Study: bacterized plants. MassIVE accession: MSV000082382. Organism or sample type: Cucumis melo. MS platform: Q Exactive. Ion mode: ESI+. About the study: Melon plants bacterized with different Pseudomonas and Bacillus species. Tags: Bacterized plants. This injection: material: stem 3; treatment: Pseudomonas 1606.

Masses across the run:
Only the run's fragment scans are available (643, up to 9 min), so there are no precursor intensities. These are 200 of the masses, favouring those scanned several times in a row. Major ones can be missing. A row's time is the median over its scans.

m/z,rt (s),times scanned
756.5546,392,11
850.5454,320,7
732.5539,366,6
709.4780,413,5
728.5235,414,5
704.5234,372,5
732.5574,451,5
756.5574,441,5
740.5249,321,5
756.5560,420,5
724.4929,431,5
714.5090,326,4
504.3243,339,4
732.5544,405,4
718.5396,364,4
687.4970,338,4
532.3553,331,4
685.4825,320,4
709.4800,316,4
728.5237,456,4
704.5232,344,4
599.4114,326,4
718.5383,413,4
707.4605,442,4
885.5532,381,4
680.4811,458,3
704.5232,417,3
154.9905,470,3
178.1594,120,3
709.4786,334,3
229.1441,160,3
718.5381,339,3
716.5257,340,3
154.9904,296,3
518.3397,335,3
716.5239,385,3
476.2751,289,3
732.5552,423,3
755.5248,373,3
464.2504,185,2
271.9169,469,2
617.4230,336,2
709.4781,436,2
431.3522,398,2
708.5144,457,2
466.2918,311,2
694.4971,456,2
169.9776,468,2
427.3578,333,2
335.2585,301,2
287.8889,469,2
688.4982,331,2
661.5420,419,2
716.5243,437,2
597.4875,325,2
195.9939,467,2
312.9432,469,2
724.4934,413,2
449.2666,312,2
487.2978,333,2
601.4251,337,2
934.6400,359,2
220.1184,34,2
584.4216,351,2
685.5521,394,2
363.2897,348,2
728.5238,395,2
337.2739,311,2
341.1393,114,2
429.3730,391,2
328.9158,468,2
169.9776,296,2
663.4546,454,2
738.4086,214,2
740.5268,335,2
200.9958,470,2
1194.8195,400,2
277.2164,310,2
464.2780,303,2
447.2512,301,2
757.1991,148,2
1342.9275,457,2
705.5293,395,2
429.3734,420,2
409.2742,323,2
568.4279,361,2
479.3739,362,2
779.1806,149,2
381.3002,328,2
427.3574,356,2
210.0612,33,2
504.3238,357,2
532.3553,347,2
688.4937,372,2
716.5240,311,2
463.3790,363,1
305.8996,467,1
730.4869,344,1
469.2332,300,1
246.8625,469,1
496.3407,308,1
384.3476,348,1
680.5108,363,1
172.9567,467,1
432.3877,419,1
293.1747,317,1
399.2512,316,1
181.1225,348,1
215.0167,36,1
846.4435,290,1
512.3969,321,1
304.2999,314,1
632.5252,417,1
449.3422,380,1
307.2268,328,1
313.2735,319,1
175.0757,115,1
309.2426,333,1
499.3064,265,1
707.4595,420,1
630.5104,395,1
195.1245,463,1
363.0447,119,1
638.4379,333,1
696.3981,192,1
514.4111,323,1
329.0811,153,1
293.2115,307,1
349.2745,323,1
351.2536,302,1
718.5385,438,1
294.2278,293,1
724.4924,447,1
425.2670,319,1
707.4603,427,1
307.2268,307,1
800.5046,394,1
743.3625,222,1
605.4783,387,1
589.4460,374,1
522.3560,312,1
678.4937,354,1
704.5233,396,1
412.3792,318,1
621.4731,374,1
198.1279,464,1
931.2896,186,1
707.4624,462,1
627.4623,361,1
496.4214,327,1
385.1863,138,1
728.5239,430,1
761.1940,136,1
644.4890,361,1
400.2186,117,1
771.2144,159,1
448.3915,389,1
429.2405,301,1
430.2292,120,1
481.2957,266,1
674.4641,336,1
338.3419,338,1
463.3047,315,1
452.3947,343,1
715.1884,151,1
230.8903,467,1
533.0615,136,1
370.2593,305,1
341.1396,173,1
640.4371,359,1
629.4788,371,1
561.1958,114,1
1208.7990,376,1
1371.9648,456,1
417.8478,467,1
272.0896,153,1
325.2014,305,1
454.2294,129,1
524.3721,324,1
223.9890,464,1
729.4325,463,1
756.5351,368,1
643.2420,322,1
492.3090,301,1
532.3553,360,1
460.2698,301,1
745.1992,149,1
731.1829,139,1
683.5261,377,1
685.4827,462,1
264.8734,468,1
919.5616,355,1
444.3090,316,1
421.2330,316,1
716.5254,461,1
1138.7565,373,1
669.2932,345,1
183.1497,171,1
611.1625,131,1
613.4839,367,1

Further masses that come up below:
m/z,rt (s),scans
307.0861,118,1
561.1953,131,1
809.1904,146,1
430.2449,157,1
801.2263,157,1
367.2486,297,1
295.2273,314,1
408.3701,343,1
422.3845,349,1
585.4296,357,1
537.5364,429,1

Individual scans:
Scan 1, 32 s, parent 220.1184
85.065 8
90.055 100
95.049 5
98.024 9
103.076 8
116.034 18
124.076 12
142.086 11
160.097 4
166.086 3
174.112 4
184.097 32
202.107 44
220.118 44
Putatively pantothenic acid (C9H17NO5, [M+H]+): CC(C)(CO)C(O)C(=O)NCCC(=O)O.
Peaks: 85.065 C5H9O+; 90.055 C3H8NO2+; 95.049 C6H7O+; 98.024 C4H4NO2+; 103.076 C5H11O2+ (*C(O)C(C)(C)CO); 116.034 C4H6NO3+ (*C(=O)NCCC(=O)O); 124.076 C7H10NO+; 142.086 C7H12NO2+ (loss of C2H6O3); 160.097 C7H14NO3+ (*CNC(=O)C(O)C(C)(C)CO); 166.086 C9H12NO2+ (loss of 3 H2O); 174.112 C8H16NO3+ (loss of CH2O2); 184.097 C9H14NO3+ (loss of 2 H2O); 202.107 C9H16NO4+ (loss of H2O); 220.118 C9H18NO5+ (precursor)

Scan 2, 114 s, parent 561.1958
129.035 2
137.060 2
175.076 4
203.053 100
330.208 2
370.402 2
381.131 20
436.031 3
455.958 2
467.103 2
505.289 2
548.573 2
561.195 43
[M+Na]+ of C26H34O12; probably Tanegoside (Not validated), COc1cc(C2OCC(C(OC3OC(CO)C(O)C(O)C3O)c3ccc(O)c(OC)c3)C2CO)ccc1O or a near isomer. Confidence 0.85. Class: Lignan glycosides.
Peaks: 203.053 C6H12NaO6+; 381.131 C20H22NaO6+; 561.195 C26H34NaO12+ (precursor)
Structure candidates for C26H34O12 [M+Na]+, most likely first: Tanegoside (Not validated), COc1cc(C2OCC(C(OC3OC(CO)C(O)C(O)C3O)c3ccc(O)c(OC)c3)C2CO)ccc1O: 18%; something else: 82%

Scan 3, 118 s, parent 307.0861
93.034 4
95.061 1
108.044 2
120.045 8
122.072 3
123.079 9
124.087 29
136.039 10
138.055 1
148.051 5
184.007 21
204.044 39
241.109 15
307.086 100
Likely Cc1cc(C)nc(NS(=O)(=O)c2ccc(NC=O)cc2)n1 (C13H14N4O3S, [M+H]+). Confidence 0.73.
Peaks: 93.034 C6H5O+; 108.044 C6H6NO+; 120.045 C7H6NO+ (*c1ccc(NC=O)cc1); 122.072 C6H8N3+ (*Nc1nc(C)cc(C)n1); 123.079 C6H9N3+•; 124.087 C6H10N3+ (*Nc1nc(C)cc(C)n1); 136.039 C7H6NO2+; 148.051 C7H6N3O+; 184.007 C7H6NO3S+ (*S(=O)(=O)c1ccc(NC=O)cc1); 204.044 C6H10N3O3S+; 241.109 C13H13N4O+ (loss of H2O2S); 307.086 C13H15N4O3S+ (precursor)
Structure candidates for C13H14N4O3S [M+H]+, most likely first: Cc1cc(C)nc(NS(=O)(=O)c2ccc(NC=O)cc2)n1: 73%; something else: 27%

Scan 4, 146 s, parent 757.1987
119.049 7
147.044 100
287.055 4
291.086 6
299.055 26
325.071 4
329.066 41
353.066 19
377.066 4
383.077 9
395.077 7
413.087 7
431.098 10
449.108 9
Isoorientin 2''-[p-coumaroyl-(->6)-glucoside], O=C(C=Cc1ccc(O)cc1)OCC1OC(OC2C(c3c(O)cc4oc(-c5ccc(O)c(O)c5)cc(=O)c4c3O)OC(CO)C(O)C2O)C(O)C(O)C1O or a close isomer (C36H36O18, [M+H]+). Confidence 0.99.
Peaks: 119.049 C8H7O+; 147.044 C9H7O2+; 291.086 C15H15O6+; 299.055 C16H11O6+; 325.071 C18H13O6+; 329.066 C17H13O7+; 353.066 C19H13O7+; 383.077 C20H15O8+; 395.077 C21H15O8+; 413.087 C21H17O9+; 431.098 C21H19O10+; 449.108 C21H21O11+
Structure candidates for C36H36O18 [M+H]+, most likely first: Isoorientin 2''-[p-coumaroyl-(->6)-glucoside], O=C(C=Cc1ccc(O)cc1)OCC1OC(OC2C(c3c(O)cc4oc(-c5ccc(O)c(O)c5)cc(=O)c4c3O)OC(CO)C(O)C2O)C(O)C(O)C1O: 10%; O=C(C=Cc1ccc(O)cc1)OCC1OC(Oc2cc3oc(-c4ccc(O)c(O)c4)cc(=O)c3c(O)c2C2OC(CO)C(O)C(O)C2O)C(O)C(O)C1O (in silico): 7%; something else: 83%

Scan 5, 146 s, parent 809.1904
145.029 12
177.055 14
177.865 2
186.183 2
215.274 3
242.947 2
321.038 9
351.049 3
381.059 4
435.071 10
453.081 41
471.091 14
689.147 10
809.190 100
COc1cc(C=CC(=O)OCC2OC(OC3C(c4c(O)cc5oc(-c6ccc(O)c(O)c6)cc(=O)c5c4O)OC(CO)C(O)C3O)C(O)C(O)C2O)ccc1O or a close isomer (C37H38O19, [M+Na]+). Confidence 0.97.
Peaks: 145.029 C9H5O2+; 177.055 C10H9O3+; 321.038 C16H10NaO6+; 381.059 C18H14NaO8+; 689.147 C33H30NaO15+; 809.190 C37H38NaO19+ (precursor)
Structure candidates for C37H38O19 [M+Na]+, most likely first: COc1cc(C=CC(=O)OCC2OC(OC3C(c4c(O)cc5oc(-c6ccc(O)c(O)c6)cc(=O)c5c4O)OC(CO)C(O)C3O)C(O)C(O)C2O)ccc1O: 24%; something else: 76%

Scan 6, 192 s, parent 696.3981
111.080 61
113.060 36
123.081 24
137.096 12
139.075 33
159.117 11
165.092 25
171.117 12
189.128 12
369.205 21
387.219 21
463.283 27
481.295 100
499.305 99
Level 3: C36H54O12 | [M+NH4]+ | arvenin III or isomer | CC(C)(O)C=CC(=O)C(C)(O)C1C(O)CC2(C)C3CC=C4C(CC(OC5OC(CO)C(O)C(O)C5O)C(=O)C4(C)C)C3(C)C(=O)CC12C.
Peaks: 111.080 C7H11O+; 113.060 C6H9O2+; 123.081 C8H11O+; 137.096 C9H13O+; 139.075 C8H11O2+; 159.117 C12H15+; 171.117 C13H15+; 189.128 C13H17O+; 369.205 C23H29O4+; 499.305 C30H43O6+

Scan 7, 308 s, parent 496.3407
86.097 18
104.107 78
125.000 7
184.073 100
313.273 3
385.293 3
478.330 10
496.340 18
[M+H]+ of LPC 16:0, C24H50NO7P (rule-based lipid annotation).
Peaks: 86.097 C5H12N+; 104.107 C5H14NO+; 125.000 C2H6O4P+; 184.073 C5H15NO4P+; 478.330 C24H49NO6P+ (loss of H2O); 496.340 C24H51NO7P+ (precursor)

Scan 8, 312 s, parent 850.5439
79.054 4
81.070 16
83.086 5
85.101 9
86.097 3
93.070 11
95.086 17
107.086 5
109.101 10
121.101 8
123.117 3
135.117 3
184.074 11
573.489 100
Fragments are those of a phosphatidylinositol. Mass fits PI 34:3, C43H77O13P, as [M+NH4]+. Sum composition; the individual chains are not resolved.
Peaks: 81.070 C6H9+; 83.086 C6H11+; 85.101 C6H13+; 93.070 C7H9+; 95.086 C7H11+; 107.086 C8H11+; 109.101 C8H13+; 573.489 C37H65O4+

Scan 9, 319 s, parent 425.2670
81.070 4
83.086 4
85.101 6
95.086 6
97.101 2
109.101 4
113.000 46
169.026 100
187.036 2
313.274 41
[M+H]+ of C20H41O7P; a weak lead is CCCCCCCCCCCCCCCC(=O)OCC(O)COP(=O)(O)OC or something close to it. Confidence 0.62.
Peaks: 83.086 C6H11+; 85.101 C6H13+; 95.086 C7H11+; 109.101 C8H13+; 113.000 CH6O4P+; 169.026 C4H10O5P+; 313.274 C19H37O3+

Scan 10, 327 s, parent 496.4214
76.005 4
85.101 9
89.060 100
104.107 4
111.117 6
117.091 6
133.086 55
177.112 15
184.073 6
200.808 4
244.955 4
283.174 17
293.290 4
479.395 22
[M+NH4]+ of C26H54O7; a weak lead is 3,6,9,12,15,18-Hexaoxadotriacontan-1-ol, CCCCCCCCCCCCCCOCCOCCOCCOCCOCCOCCO or something close to it. Confidence 0.58. Class: Organooxygen compounds.
Peaks: 85.101 C6H13+; 111.117 C8H15+; 117.091 C6H13O2+; 479.395 C26H55O7+ (loss of NH3)

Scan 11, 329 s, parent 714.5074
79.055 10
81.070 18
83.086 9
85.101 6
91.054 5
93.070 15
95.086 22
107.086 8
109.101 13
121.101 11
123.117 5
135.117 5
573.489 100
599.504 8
[M+H]+ of PE 34:3, C39H72NO8P (rule-based lipid annotation). Sum composition; the individual chains are not resolved.
Peaks: 79.055 C6H7+; 81.070 C6H9+; 83.086 C6H11+; 85.101 C6H13+; 91.054 C7H7+; 93.070 C7H9+; 95.086 C7H11+; 107.086 C8H11+; 109.101 C8H13+; 123.117 C9H15+; 135.117 C10H15+; 573.489 C37H65O4+

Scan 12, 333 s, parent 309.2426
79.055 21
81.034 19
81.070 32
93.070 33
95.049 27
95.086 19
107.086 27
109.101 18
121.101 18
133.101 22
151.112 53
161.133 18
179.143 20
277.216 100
Likely the lipid FA 18:3;O methyl ester (C19H32O3, [M+H]+). Confidence 0.75.
Peaks: 79.055 C6H7+; 81.034 C5H5O+; 81.070 C6H9+; 93.070 C7H9+; 95.049 C6H7O+; 95.086 C7H11+; 107.086 C8H11+; 109.101 C8H13+; 133.101 C10H13+; 151.112 C10H15O+; 161.133 C12H17+; 179.143 C12H19O+; 277.216 C18H29O2+ (loss of CH4O)

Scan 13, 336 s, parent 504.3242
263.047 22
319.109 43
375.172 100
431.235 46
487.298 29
[M+NH4]+ of C29H43O4P; best candidate, uncertain: CC(C)(C)c1cc2c(c(C(C)(C)C)c1)OP(=O)(O)Oc1c(cc(C(C)(C)C)cc1C(C)(C)C)C2. Confidence 0.63.
Peaks: 263.047 C13H12O4P+; 319.109 C17H20O4P+; 375.172 C21H28O4P+; 431.235 C25H36O4P+ (loss of C4H11N); 487.298 C29H44O4P+ (loss of NH3)
Structure candidates for C29H43O4P [M+NH4]+, most likely first: CC(C)(C)c1cc2c(c(C(C)(C)C)c1)OP(=O)(O)Oc1c(cc(C(C)(C)C)cc1C(C)(C)C)C2: 63%; something else: 37%

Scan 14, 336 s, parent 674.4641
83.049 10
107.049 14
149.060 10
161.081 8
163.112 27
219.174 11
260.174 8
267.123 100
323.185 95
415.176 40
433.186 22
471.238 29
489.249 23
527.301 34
Likely CC(C)(C)c1cc(CCC(=O)OCC(CO)(CO)COC(=O)CCc2cc(C(C)(C)C)c(O)c(C(C)(C)C)c2)cc(C(C)(C)C)c1O (C39H60O8, [M+NH4]+). Confidence 0.77.
Peaks: 83.049 C5H7O+; 107.049 C7H7O+ hydroxybenzyl; 149.060 C9H9O2+; 161.081 C7H13O4+; 163.112 C11H15O+; 219.174 C15H23O+ (*Cc1cc(C(C)(C)C)c(O)c(C(C)(C)C)c1); 267.123 C14H19O5+; 323.185 C18H27O5+; 433.186 C23H29O8+; 489.249 C27H37O8+
Structure candidates for C39H60O8 [M+NH4]+, most likely first: CC(C)(C)c1cc(CCC(=O)OCC(CO)(CO)COC(=O)CCc2cc(C(C)(C)C)c(O)c(C(C)(C)C)c2)cc(C(C)(C)C)c1O: 77%; something else: 23%

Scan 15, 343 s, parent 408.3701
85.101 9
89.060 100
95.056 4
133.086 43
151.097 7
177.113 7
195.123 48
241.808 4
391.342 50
[M+NH4]+ of C22H46O5; a weak lead is 2-[2-[2-(2-tetradecoxyethoxy)ethoxy]ethoxy]ethanol, CCCCCCCCCCCCCCOCCOCCOCCOCCO or something close to it. Confidence 0.68.
Peaks: 85.101 C6H13+; 151.097 C6H15O4+; 195.123 C8H19O5+; 391.342 C22H47O5+ (loss of NH3)

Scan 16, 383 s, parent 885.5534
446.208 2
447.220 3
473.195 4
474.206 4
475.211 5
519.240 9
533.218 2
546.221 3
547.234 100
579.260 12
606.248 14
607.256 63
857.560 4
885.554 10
[M+H]+ of C55H72N4O6; a weak lead is Pheophytin-b, C=Cc1c(C)c2cc3nc(c4c5[nH]c(cc6nc(cc1[nH]2)C(C=O)=C6CC)c(C)c5C(=O)C4C(=O)OC)C(CCC(=O)OCC=C(C)CCCC(C)CCCC(C)CCCC(C)C)C3C or something close to it. Confidence 0.66. Class: Tetrapyrroles and derivatives.
Peaks: 475.211 C29H31O6+; 519.240 C32H31N4O3+; 547.234 C33H31N4O4+; 579.260 C34H35N4O5+; 606.248 C35H34N4O6+•; 607.256 C35H35N4O6+; 857.560 C54H73N4O5+ (loss of CO); 885.554 C55H73N4O6+ (precursor)

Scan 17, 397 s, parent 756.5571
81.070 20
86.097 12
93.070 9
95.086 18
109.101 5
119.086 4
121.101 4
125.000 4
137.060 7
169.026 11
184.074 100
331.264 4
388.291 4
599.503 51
PC 34:3, C42H78NO8P, [M+H]+; phosphatidylcholine by its class-specific fragments. Only the total of carbons and double bonds is known.
Peaks: 81.070 C6H9+; 86.097 C5H12N+; 93.070 C7H9+; 95.086 C7H11+; 109.101 C8H13+; 125.000 C2H6O4P+; 137.060 C8H9O2+; 169.026 C4H10O5P+; 184.074 C5H15NO4P+; 599.503 C39H67O4+

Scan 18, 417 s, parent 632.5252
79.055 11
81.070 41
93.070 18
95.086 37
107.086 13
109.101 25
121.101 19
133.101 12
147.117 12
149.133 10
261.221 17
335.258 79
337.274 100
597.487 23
The fragments point to diacylglycerol: DG 18:2_18:3, C39H66O5, [M+NH4]+. Double-bond positions are not determined.
Peaks: 79.055 C6H7+; 81.070 C6H9+; 93.070 C7H9+; 95.086 C7H11+; 107.086 C8H11+; 109.101 C8H13+; 133.101 C10H13+; 147.117 C11H15+; 149.133 C11H17+; 261.221 C18H29O+; 335.258 C21H35O3+; 337.274 C21H37O3+; 597.487 C39H65O4+ (loss of H2O + NH3)

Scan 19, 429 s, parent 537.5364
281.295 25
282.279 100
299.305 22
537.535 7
[M+H]+ of C34H68N2O2; probably N-[2-(hexadecanoylamino)ethyl]hexadecanamide, CCCCCCCCCCCCCCCC(=O)NCCNC(=O)CCCCCCCCCCCCCCC or a near isomer. Confidence 0.73. Class: Fatty Acyls.
Peaks: 281.295 C18H37N2+; 282.279 C18H36NO+; 299.305 C18H39N2O+; 537.535 C34H69N2O2+ (precursor)

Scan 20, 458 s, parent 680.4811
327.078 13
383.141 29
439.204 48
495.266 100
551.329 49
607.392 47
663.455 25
Likely Tris(2,4-di-tert-butylphenyl)phosphate, CC(C)(C)c1ccc(OP(=O)(Oc2ccc(C(C)(C)C)cc2C(C)(C)C)Oc2ccc(C(C)(C)C)cc2C(C)(C)C)c(C(C)(C)C)c1 (C42H63O4P, [M+NH4]+). Confidence 0.84. Class: Organic phosphoric acids and derivatives.
Peaks: 327.078 C18H16O4P+; 383.141 C22H24O4P+; 439.204 C26H32O4P+; 495.266 C30H40O4P+; 551.329 C34H48O4P+; 607.392 C38H56O4P+ (loss of C4H11N); 663.455 C42H64O4P+ (loss of NH3)
Structure candidates for C42H63O4P [M+NH4]+, most likely first: Tris(2,4-di-tert-butylphenyl)phosphate, CC(C)(C)c1ccc(OP(=O)(Oc2ccc(C(C)(C)C)cc2C(C)(C)C)Oc2ccc(C(C)(C)C)cc2C(C)(C)C)c(C(C)(C)C)c1: 84%; something else: 16%

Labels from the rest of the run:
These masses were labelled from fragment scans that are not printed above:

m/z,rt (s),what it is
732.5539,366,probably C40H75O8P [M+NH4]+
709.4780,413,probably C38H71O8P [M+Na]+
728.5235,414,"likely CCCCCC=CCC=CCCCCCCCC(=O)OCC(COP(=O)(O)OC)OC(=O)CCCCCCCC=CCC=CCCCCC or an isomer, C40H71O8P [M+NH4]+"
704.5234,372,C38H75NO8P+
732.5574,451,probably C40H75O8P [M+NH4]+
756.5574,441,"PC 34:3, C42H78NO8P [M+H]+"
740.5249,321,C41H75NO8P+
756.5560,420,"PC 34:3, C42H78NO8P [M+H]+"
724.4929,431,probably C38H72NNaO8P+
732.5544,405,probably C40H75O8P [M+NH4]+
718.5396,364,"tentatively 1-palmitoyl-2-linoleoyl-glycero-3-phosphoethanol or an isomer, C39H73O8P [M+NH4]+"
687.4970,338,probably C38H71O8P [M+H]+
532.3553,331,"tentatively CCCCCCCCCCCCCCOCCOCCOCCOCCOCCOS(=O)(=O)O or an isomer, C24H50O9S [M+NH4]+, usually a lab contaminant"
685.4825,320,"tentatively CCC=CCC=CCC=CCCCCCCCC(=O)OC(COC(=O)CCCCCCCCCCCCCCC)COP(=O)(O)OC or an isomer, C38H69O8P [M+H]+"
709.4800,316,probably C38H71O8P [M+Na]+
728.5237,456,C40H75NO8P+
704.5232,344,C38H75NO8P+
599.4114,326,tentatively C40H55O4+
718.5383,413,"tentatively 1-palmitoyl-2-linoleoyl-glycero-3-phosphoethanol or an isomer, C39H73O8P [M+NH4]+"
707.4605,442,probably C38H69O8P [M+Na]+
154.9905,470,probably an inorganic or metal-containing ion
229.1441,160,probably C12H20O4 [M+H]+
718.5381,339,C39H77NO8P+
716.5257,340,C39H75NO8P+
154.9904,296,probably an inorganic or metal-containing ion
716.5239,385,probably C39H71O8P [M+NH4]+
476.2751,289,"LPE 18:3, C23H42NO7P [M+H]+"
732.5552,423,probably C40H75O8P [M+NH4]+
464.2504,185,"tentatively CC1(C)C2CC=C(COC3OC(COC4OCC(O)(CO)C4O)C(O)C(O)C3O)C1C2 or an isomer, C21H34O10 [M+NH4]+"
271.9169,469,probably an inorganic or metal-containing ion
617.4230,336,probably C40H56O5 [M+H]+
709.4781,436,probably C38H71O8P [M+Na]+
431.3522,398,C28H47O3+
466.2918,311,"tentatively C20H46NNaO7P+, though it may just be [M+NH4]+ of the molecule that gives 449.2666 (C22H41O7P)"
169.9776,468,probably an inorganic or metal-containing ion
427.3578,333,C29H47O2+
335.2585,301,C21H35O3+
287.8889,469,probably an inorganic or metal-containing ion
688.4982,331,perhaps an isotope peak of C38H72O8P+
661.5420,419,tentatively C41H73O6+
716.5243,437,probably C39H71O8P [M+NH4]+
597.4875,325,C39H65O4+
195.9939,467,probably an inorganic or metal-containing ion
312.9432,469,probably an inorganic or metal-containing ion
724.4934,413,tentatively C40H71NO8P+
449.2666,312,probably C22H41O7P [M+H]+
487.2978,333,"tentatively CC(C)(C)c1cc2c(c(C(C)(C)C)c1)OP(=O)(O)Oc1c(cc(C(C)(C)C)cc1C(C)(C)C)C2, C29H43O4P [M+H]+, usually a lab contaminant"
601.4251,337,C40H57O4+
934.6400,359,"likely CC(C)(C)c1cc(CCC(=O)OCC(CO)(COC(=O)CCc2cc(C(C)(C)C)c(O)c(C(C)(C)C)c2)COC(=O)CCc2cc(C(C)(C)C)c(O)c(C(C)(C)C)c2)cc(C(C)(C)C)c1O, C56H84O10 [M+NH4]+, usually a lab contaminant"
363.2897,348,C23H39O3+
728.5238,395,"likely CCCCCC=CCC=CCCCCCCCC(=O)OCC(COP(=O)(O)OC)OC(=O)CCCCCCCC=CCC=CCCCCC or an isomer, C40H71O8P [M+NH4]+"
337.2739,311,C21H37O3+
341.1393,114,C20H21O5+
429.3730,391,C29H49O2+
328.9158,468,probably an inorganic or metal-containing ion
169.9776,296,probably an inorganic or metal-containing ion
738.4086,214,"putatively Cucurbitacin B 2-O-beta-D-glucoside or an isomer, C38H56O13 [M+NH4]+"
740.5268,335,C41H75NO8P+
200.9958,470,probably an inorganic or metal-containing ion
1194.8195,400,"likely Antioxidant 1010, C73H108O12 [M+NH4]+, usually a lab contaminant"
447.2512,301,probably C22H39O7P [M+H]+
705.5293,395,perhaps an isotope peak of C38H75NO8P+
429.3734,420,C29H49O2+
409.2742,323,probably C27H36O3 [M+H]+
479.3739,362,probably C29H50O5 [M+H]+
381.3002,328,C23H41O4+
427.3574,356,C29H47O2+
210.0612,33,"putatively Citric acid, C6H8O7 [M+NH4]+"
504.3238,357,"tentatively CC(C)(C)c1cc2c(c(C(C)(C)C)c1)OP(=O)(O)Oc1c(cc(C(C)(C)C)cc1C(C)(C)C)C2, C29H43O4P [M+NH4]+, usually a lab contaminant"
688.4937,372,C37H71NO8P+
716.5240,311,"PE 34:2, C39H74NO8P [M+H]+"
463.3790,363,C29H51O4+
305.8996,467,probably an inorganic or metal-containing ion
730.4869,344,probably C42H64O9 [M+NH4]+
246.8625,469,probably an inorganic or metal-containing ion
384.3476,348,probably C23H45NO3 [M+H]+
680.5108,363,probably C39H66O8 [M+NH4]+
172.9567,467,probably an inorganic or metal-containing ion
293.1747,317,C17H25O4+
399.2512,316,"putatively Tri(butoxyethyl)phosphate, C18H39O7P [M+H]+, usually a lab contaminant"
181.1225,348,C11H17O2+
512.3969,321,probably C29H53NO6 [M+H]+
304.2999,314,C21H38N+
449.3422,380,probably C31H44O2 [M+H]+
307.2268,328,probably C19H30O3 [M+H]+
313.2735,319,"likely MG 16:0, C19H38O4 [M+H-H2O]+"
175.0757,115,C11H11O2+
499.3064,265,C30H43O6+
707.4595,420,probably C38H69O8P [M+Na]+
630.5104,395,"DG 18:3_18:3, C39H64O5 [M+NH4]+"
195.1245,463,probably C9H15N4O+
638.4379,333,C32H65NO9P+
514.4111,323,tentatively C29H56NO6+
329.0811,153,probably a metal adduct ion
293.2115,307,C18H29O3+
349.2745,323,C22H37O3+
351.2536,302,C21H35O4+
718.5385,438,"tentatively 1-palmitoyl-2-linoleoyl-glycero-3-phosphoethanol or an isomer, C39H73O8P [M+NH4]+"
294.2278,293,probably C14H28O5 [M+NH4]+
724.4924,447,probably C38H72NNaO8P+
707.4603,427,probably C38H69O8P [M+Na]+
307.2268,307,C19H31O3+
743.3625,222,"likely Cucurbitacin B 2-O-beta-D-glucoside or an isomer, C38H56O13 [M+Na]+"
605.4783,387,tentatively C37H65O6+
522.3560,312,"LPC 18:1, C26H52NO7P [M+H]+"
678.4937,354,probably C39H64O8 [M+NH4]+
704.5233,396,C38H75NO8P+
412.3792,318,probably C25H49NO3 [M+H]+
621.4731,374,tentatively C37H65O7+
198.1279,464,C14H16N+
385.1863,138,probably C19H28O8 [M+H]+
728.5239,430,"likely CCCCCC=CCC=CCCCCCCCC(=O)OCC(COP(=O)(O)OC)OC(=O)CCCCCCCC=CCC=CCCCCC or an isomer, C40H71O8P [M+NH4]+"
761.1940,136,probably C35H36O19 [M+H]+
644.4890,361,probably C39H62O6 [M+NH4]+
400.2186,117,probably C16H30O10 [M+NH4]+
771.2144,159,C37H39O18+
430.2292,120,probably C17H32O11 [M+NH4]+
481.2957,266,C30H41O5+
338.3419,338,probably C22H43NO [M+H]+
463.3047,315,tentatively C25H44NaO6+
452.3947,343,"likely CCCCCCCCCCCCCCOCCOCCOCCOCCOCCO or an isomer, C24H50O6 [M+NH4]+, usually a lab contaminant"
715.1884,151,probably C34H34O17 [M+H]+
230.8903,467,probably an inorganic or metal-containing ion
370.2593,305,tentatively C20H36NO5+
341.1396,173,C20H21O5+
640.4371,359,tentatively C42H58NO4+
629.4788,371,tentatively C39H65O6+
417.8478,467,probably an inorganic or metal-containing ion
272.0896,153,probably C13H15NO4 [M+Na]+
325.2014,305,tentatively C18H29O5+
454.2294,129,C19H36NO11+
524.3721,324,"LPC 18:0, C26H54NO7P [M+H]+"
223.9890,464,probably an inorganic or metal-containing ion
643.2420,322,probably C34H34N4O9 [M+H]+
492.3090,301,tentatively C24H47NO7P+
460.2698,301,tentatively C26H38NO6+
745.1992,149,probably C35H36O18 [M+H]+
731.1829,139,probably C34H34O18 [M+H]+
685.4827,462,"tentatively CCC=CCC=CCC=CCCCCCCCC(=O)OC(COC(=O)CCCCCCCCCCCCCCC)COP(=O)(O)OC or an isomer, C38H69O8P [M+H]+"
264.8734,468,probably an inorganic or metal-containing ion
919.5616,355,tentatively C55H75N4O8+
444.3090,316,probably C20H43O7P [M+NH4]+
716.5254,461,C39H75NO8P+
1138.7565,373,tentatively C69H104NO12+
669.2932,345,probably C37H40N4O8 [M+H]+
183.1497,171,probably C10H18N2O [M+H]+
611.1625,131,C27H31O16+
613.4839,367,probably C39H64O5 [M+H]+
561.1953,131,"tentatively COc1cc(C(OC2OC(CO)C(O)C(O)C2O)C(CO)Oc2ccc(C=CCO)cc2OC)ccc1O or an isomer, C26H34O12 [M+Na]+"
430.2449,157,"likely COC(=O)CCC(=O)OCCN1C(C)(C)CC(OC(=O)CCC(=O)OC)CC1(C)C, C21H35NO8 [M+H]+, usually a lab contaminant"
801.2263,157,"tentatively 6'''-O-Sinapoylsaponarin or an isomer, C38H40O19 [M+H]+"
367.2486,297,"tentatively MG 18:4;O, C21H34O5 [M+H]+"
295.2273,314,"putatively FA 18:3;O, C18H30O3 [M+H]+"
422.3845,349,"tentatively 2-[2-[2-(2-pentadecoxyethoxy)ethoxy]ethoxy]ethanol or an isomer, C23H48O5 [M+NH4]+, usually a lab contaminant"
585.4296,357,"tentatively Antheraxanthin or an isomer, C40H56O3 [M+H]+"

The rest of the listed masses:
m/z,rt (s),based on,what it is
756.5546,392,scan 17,"PC 34:3, C42H78NO8P [M+H]+"
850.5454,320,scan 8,"PI 34:3, C43H77O13P [M+NH4]+"
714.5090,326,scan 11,"PE 34:3, C39H72NO8P [M+H]+"
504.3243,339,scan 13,"tentatively CC(C)(C)c1cc2c(c(C(C)(C)C)c1)OP(=O)(O)Oc1c(cc(C(C)(C)C)cc1C(C)(C)C)C2, C29H43O4P [M+NH4]+, usually a lab contaminant"
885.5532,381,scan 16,"tentatively Pheophytin-b or an isomer, C55H72N4O6 [M+H]+"
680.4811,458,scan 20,"likely Tris(2,4-di-tert-butylphenyl)phosphate, C42H63O4P [M+NH4]+, usually a lab contaminant"
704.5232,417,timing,probably [M+NH4]+ of the molecule that gives 709.4780 (C38H71O8P)
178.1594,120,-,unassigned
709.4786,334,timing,probably [M+Na]+ of the molecule that gives 687.4970 (C38H71O8P)
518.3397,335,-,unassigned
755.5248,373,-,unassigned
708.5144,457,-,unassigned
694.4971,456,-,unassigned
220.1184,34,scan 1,"putatively pantothenic acid, C9H17NO5 [M+H]+"
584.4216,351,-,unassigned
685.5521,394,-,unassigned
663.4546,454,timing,"probably [M+H]+ of the molecule that gives 680.4811 (likely Tris(2,4-di-tert-butylphenyl)phosphate), usually a lab contaminant"
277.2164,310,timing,probably [M+H-H2O]+ of the molecule that gives 295.2273 (putatively FA 18:3;O)
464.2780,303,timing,probably [M+NH4]+ of the molecule that gives 447.2512 (C22H39O7P)
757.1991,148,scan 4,"Isoorientin 2''-[p-coumaroyl-(->6)-glucoside] or an isomer, C36H36O18 [M+H]+"
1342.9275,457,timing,"probably [2M+NH4]+ of the molecule that gives 680.4811 (likely Tris(2,4-di-tert-butylphenyl)phosphate), usually a lab contaminant"
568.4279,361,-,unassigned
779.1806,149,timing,probably [M+Na]+ of the molecule that gives 757.1991 (C36H36O18)
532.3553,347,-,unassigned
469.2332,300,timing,probably [M+Na]+ of the molecule that gives 447.2512 (C22H39O7P)
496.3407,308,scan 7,"LPC 16:0, C24H50NO7P [M+H]+"
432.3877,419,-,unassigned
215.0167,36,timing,probably [M+Na]+ of the molecule that gives 210.0612 (putatively Citric acid)
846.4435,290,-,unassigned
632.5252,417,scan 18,"DG 18:2_18:3, C39H66O5 [M+NH4]+"
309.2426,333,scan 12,"likely FA 18:3;O methyl ester, C19H32O3 [M+H]+"
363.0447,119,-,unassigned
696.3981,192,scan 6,"tentatively arvenin III or an isomer, C36H54O12 [M+NH4]+"
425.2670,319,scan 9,"tentatively CCCCCCCCCCCCCCCC(=O)OCC(O)COP(=O)(O)OC or an isomer, C20H41O7P [M+H]+"
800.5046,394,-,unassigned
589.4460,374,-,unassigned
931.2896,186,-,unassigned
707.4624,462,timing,probably [M+Na]+ of the molecule that gives 685.4827 (C38H69O8P)
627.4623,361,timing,probably [M+H]+ of the molecule that gives 644.4890 (C39H62O6)
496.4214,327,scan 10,"tentatively 3,6,9,12,15,18-Hexaoxadotriacontan-1-ol or an isomer, C26H54O7 [M+NH4]+, usually a lab contaminant"
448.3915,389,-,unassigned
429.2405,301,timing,probably [M+H-H2O]+ of the molecule that gives 447.2512 (C22H39O7P)
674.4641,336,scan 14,"likely CC(C)(C)c1cc(CCC(=O)OCC(CO)(CO)COC(=O)CCc2cc(C(C)(C)C)c(O)c(C(C)(C)C)c2)cc(C(C)(C)C)c1O, C39H60O8 [M+NH4]+, usually a lab contaminant"
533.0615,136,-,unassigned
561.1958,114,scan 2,"likely Tanegoside (Not validated) or an isomer, C26H34O12 [M+Na]+"
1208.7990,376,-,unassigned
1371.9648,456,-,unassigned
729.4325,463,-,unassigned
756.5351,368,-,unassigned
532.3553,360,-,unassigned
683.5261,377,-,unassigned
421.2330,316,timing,"probably [M+Na]+ of the molecule that gives 399.2512 (putatively Tri(butoxyethyl)phosphate), usually a lab contaminant"
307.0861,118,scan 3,"likely Cc1cc(C)nc(NS(=O)(=O)c2ccc(NC=O)cc2)n1, C13H14N4O3S [M+H]+"
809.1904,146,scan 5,"COc1cc(C=CC(=O)OCC2OC(OC3C(c4c(O)cc5oc(-c6ccc(O)c(O)c6)cc(=O)c5c4O)OC(CO)C(O)C3O)C(O)C(O)C2O)ccc1O or an isomer, C37H38O19 [M+Na]+"
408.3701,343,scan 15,"tentatively 2-[2-[2-(2-tetradecoxyethoxy)ethoxy]ethoxy]ethanol or an isomer, C22H46O5 [M+NH4]+, usually a lab contaminant"
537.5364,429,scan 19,"likely N-[2-(hexadecanoylamino)ethyl]hexadecanamide or an isomer, C34H68N2O2 [M+H]+, usually a lab contaminant"

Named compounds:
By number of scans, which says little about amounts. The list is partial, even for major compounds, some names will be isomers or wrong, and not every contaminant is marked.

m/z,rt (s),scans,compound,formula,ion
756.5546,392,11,PC 34:3,C42H78NO8P,[M+H]+
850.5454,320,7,PI 34:3,C43H77O13P,[M+NH4]+
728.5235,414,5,likely CCCCCC=CCC=CCCCCCCCC(=O)OCC(COP(=O)(O)OC)OC(=O)CCCCCCCC=CCC=CCCCCC or an isomer,C40H71O8P,[M+NH4]+
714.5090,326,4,PE 34:3,C39H72NO8P,[M+H]+
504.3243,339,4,"tentatively CC(C)(C)c1cc2c(c(C(C)(C)C)c1)OP(=O)(O)Oc1c(cc(C(C)(C)C)cc1C(C)(C)C)C2, usually a lab contaminant",C29H43O4P,[M+NH4]+
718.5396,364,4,tentatively 1-palmitoyl-2-linoleoyl-glycero-3-phosphoethanol or an isomer,C39H73O8P,[M+NH4]+
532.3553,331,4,"tentatively CCCCCCCCCCCCCCOCCOCCOCCOCCOCCOS(=O)(=O)O or an isomer, usually a lab contaminant",C24H50O9S,[M+NH4]+
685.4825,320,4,tentatively CCC=CCC=CCC=CCCCCCCCC(=O)OC(COC(=O)CCCCCCCCCCCCCCC)COP(=O)(O)OC or an isomer,C38H69O8P,[M+H]+
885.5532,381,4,tentatively Pheophytin-b or an isomer,C55H72N4O6,[M+H]+
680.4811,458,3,"likely Tris(2,4-di-tert-butylphenyl)phosphate, usually a lab contaminant",C42H63O4P,[M+NH4]+
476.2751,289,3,LPE 18:3,C23H42NO7P,[M+H]+
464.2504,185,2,tentatively CC1(C)C2CC=C(COC3OC(COC4OCC(O)(CO)C4O)C(O)C(O)C3O)C1C2 or an isomer,C21H34O10,[M+NH4]+
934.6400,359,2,"likely CC(C)(C)c1cc(CCC(=O)OCC(CO)(COC(=O)CCc2cc(C(C)(C)C)c(O)c(C(C)(C)C)c2)COC(=O)CCc2cc(C(C)(C)C)c(O)c(C(C)(C)C)c2)cc(C(C)(C)C)c1O, usually a lab contaminant",C56H84O10,[M+NH4]+
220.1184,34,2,putatively pantothenic acid,C9H17NO5,[M+H]+
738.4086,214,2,putatively Cucurbitacin B 2-O-beta-D-glucoside or an isomer,C38H56O13,[M+NH4]+
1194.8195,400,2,"likely Antioxidant 1010, usually a lab contaminant",C73H108O12,[M+NH4]+
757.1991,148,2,Isoorientin 2''-[p-coumaroyl-(->6)-glucoside] or an isomer,C36H36O18,[M+H]+
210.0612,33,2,putatively Citric acid,C6H8O7,[M+NH4]+
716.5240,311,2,PE 34:2,C39H74NO8P,[M+H]+
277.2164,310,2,putatively FA 18:3;O,C18H30O3,probably [M+H-H2O]+
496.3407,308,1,LPC 16:0,C24H50NO7P,[M+H]+
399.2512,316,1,"putatively Tri(butoxyethyl)phosphate, usually a lab contaminant",C18H39O7P,[M+H]+
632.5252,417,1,DG 18:2_18:3,C39H66O5,[M+NH4]+
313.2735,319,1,likely MG 16:0,C19H38O4,[M+H-H2O]+
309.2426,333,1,likely FA 18:3;O methyl ester,C19H32O3,[M+H]+
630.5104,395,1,DG 18:3_18:3,C39H64O5,[M+NH4]+
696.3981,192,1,tentatively arvenin III or an isomer,C36H54O12,[M+NH4]+
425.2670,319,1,tentatively CCCCCCCCCCCCCCCC(=O)OCC(O)COP(=O)(O)OC or an isomer,C20H41O7P,[M+H]+
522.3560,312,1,LPC 18:1,C26H52NO7P,[M+H]+
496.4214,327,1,"tentatively 3,6,9,12,15,18-Hexaoxadotriacontan-1-ol or an isomer, usually a lab contaminant",C26H54O7,[M+NH4]+
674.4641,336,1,"likely CC(C)(C)c1cc(CCC(=O)OCC(CO)(CO)COC(=O)CCc2cc(C(C)(C)C)c(O)c(C(C)(C)C)c2)cc(C(C)(C)C)c1O, usually a lab contaminant",C39H60O8,[M+NH4]+
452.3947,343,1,"likely CCCCCCCCCCCCCCOCCOCCOCCOCCOCCO or an isomer, usually a lab contaminant",C24H50O6,[M+NH4]+
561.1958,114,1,likely Tanegoside (Not validated) or an isomer,C26H34O12,[M+Na]+
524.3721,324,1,LPC 18:0,C26H54NO7P,[M+H]+
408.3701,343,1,"tentatively 2-[2-[2-(2-tetradecoxyethoxy)ethoxy]ethoxy]ethanol or an isomer, usually a lab contaminant",C22H46O5,[M+NH4]+
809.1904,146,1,COc1cc(C=CC(=O)OCC2OC(OC3C(c4c(O)cc5oc(-c6ccc(O)c(O)c6)cc(=O)c5c4O)OC(CO)C(O)C3O)C(O)C(O)C2O)ccc1O or an isomer,C37H38O19,[M+Na]+
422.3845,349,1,"tentatively 2-[2-[2-(2-pentadecoxyethoxy)ethoxy]ethoxy]ethanol or an isomer, usually a lab contaminant",C23H48O5,[M+NH4]+
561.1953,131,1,tentatively COc1cc(C(OC2OC(CO)C(O)C(O)C2O)C(CO)Oc2ccc(C=CCO)cc2OC)ccc1O or an isomer,C26H34O12,[M+Na]+
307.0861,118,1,likely Cc1cc(C)nc(NS(=O)(=O)c2ccc(NC=O)cc2)n1,C13H14N4O3S,[M+H]+
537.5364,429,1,"likely N-[2-(hexadecanoylamino)ethyl]hexadecanamide or an isomer, usually a lab contaminant",C34H68N2O2,[M+H]+
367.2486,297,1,tentatively MG 18:4;O,C21H34O5,[M+H]+
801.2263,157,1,tentatively 6'''-O-Sinapoylsaponarin or an isomer,C38H40O19,[M+H]+
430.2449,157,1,"likely COC(=O)CCC(=O)OCCN1C(C)(C)CC(OC(=O)CCC(=O)OC)CC1(C)C, usually a lab contaminant",C21H35NO8,[M+H]+
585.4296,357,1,tentatively Antheraxanthin or an isomer,C40H56O3,[M+H]+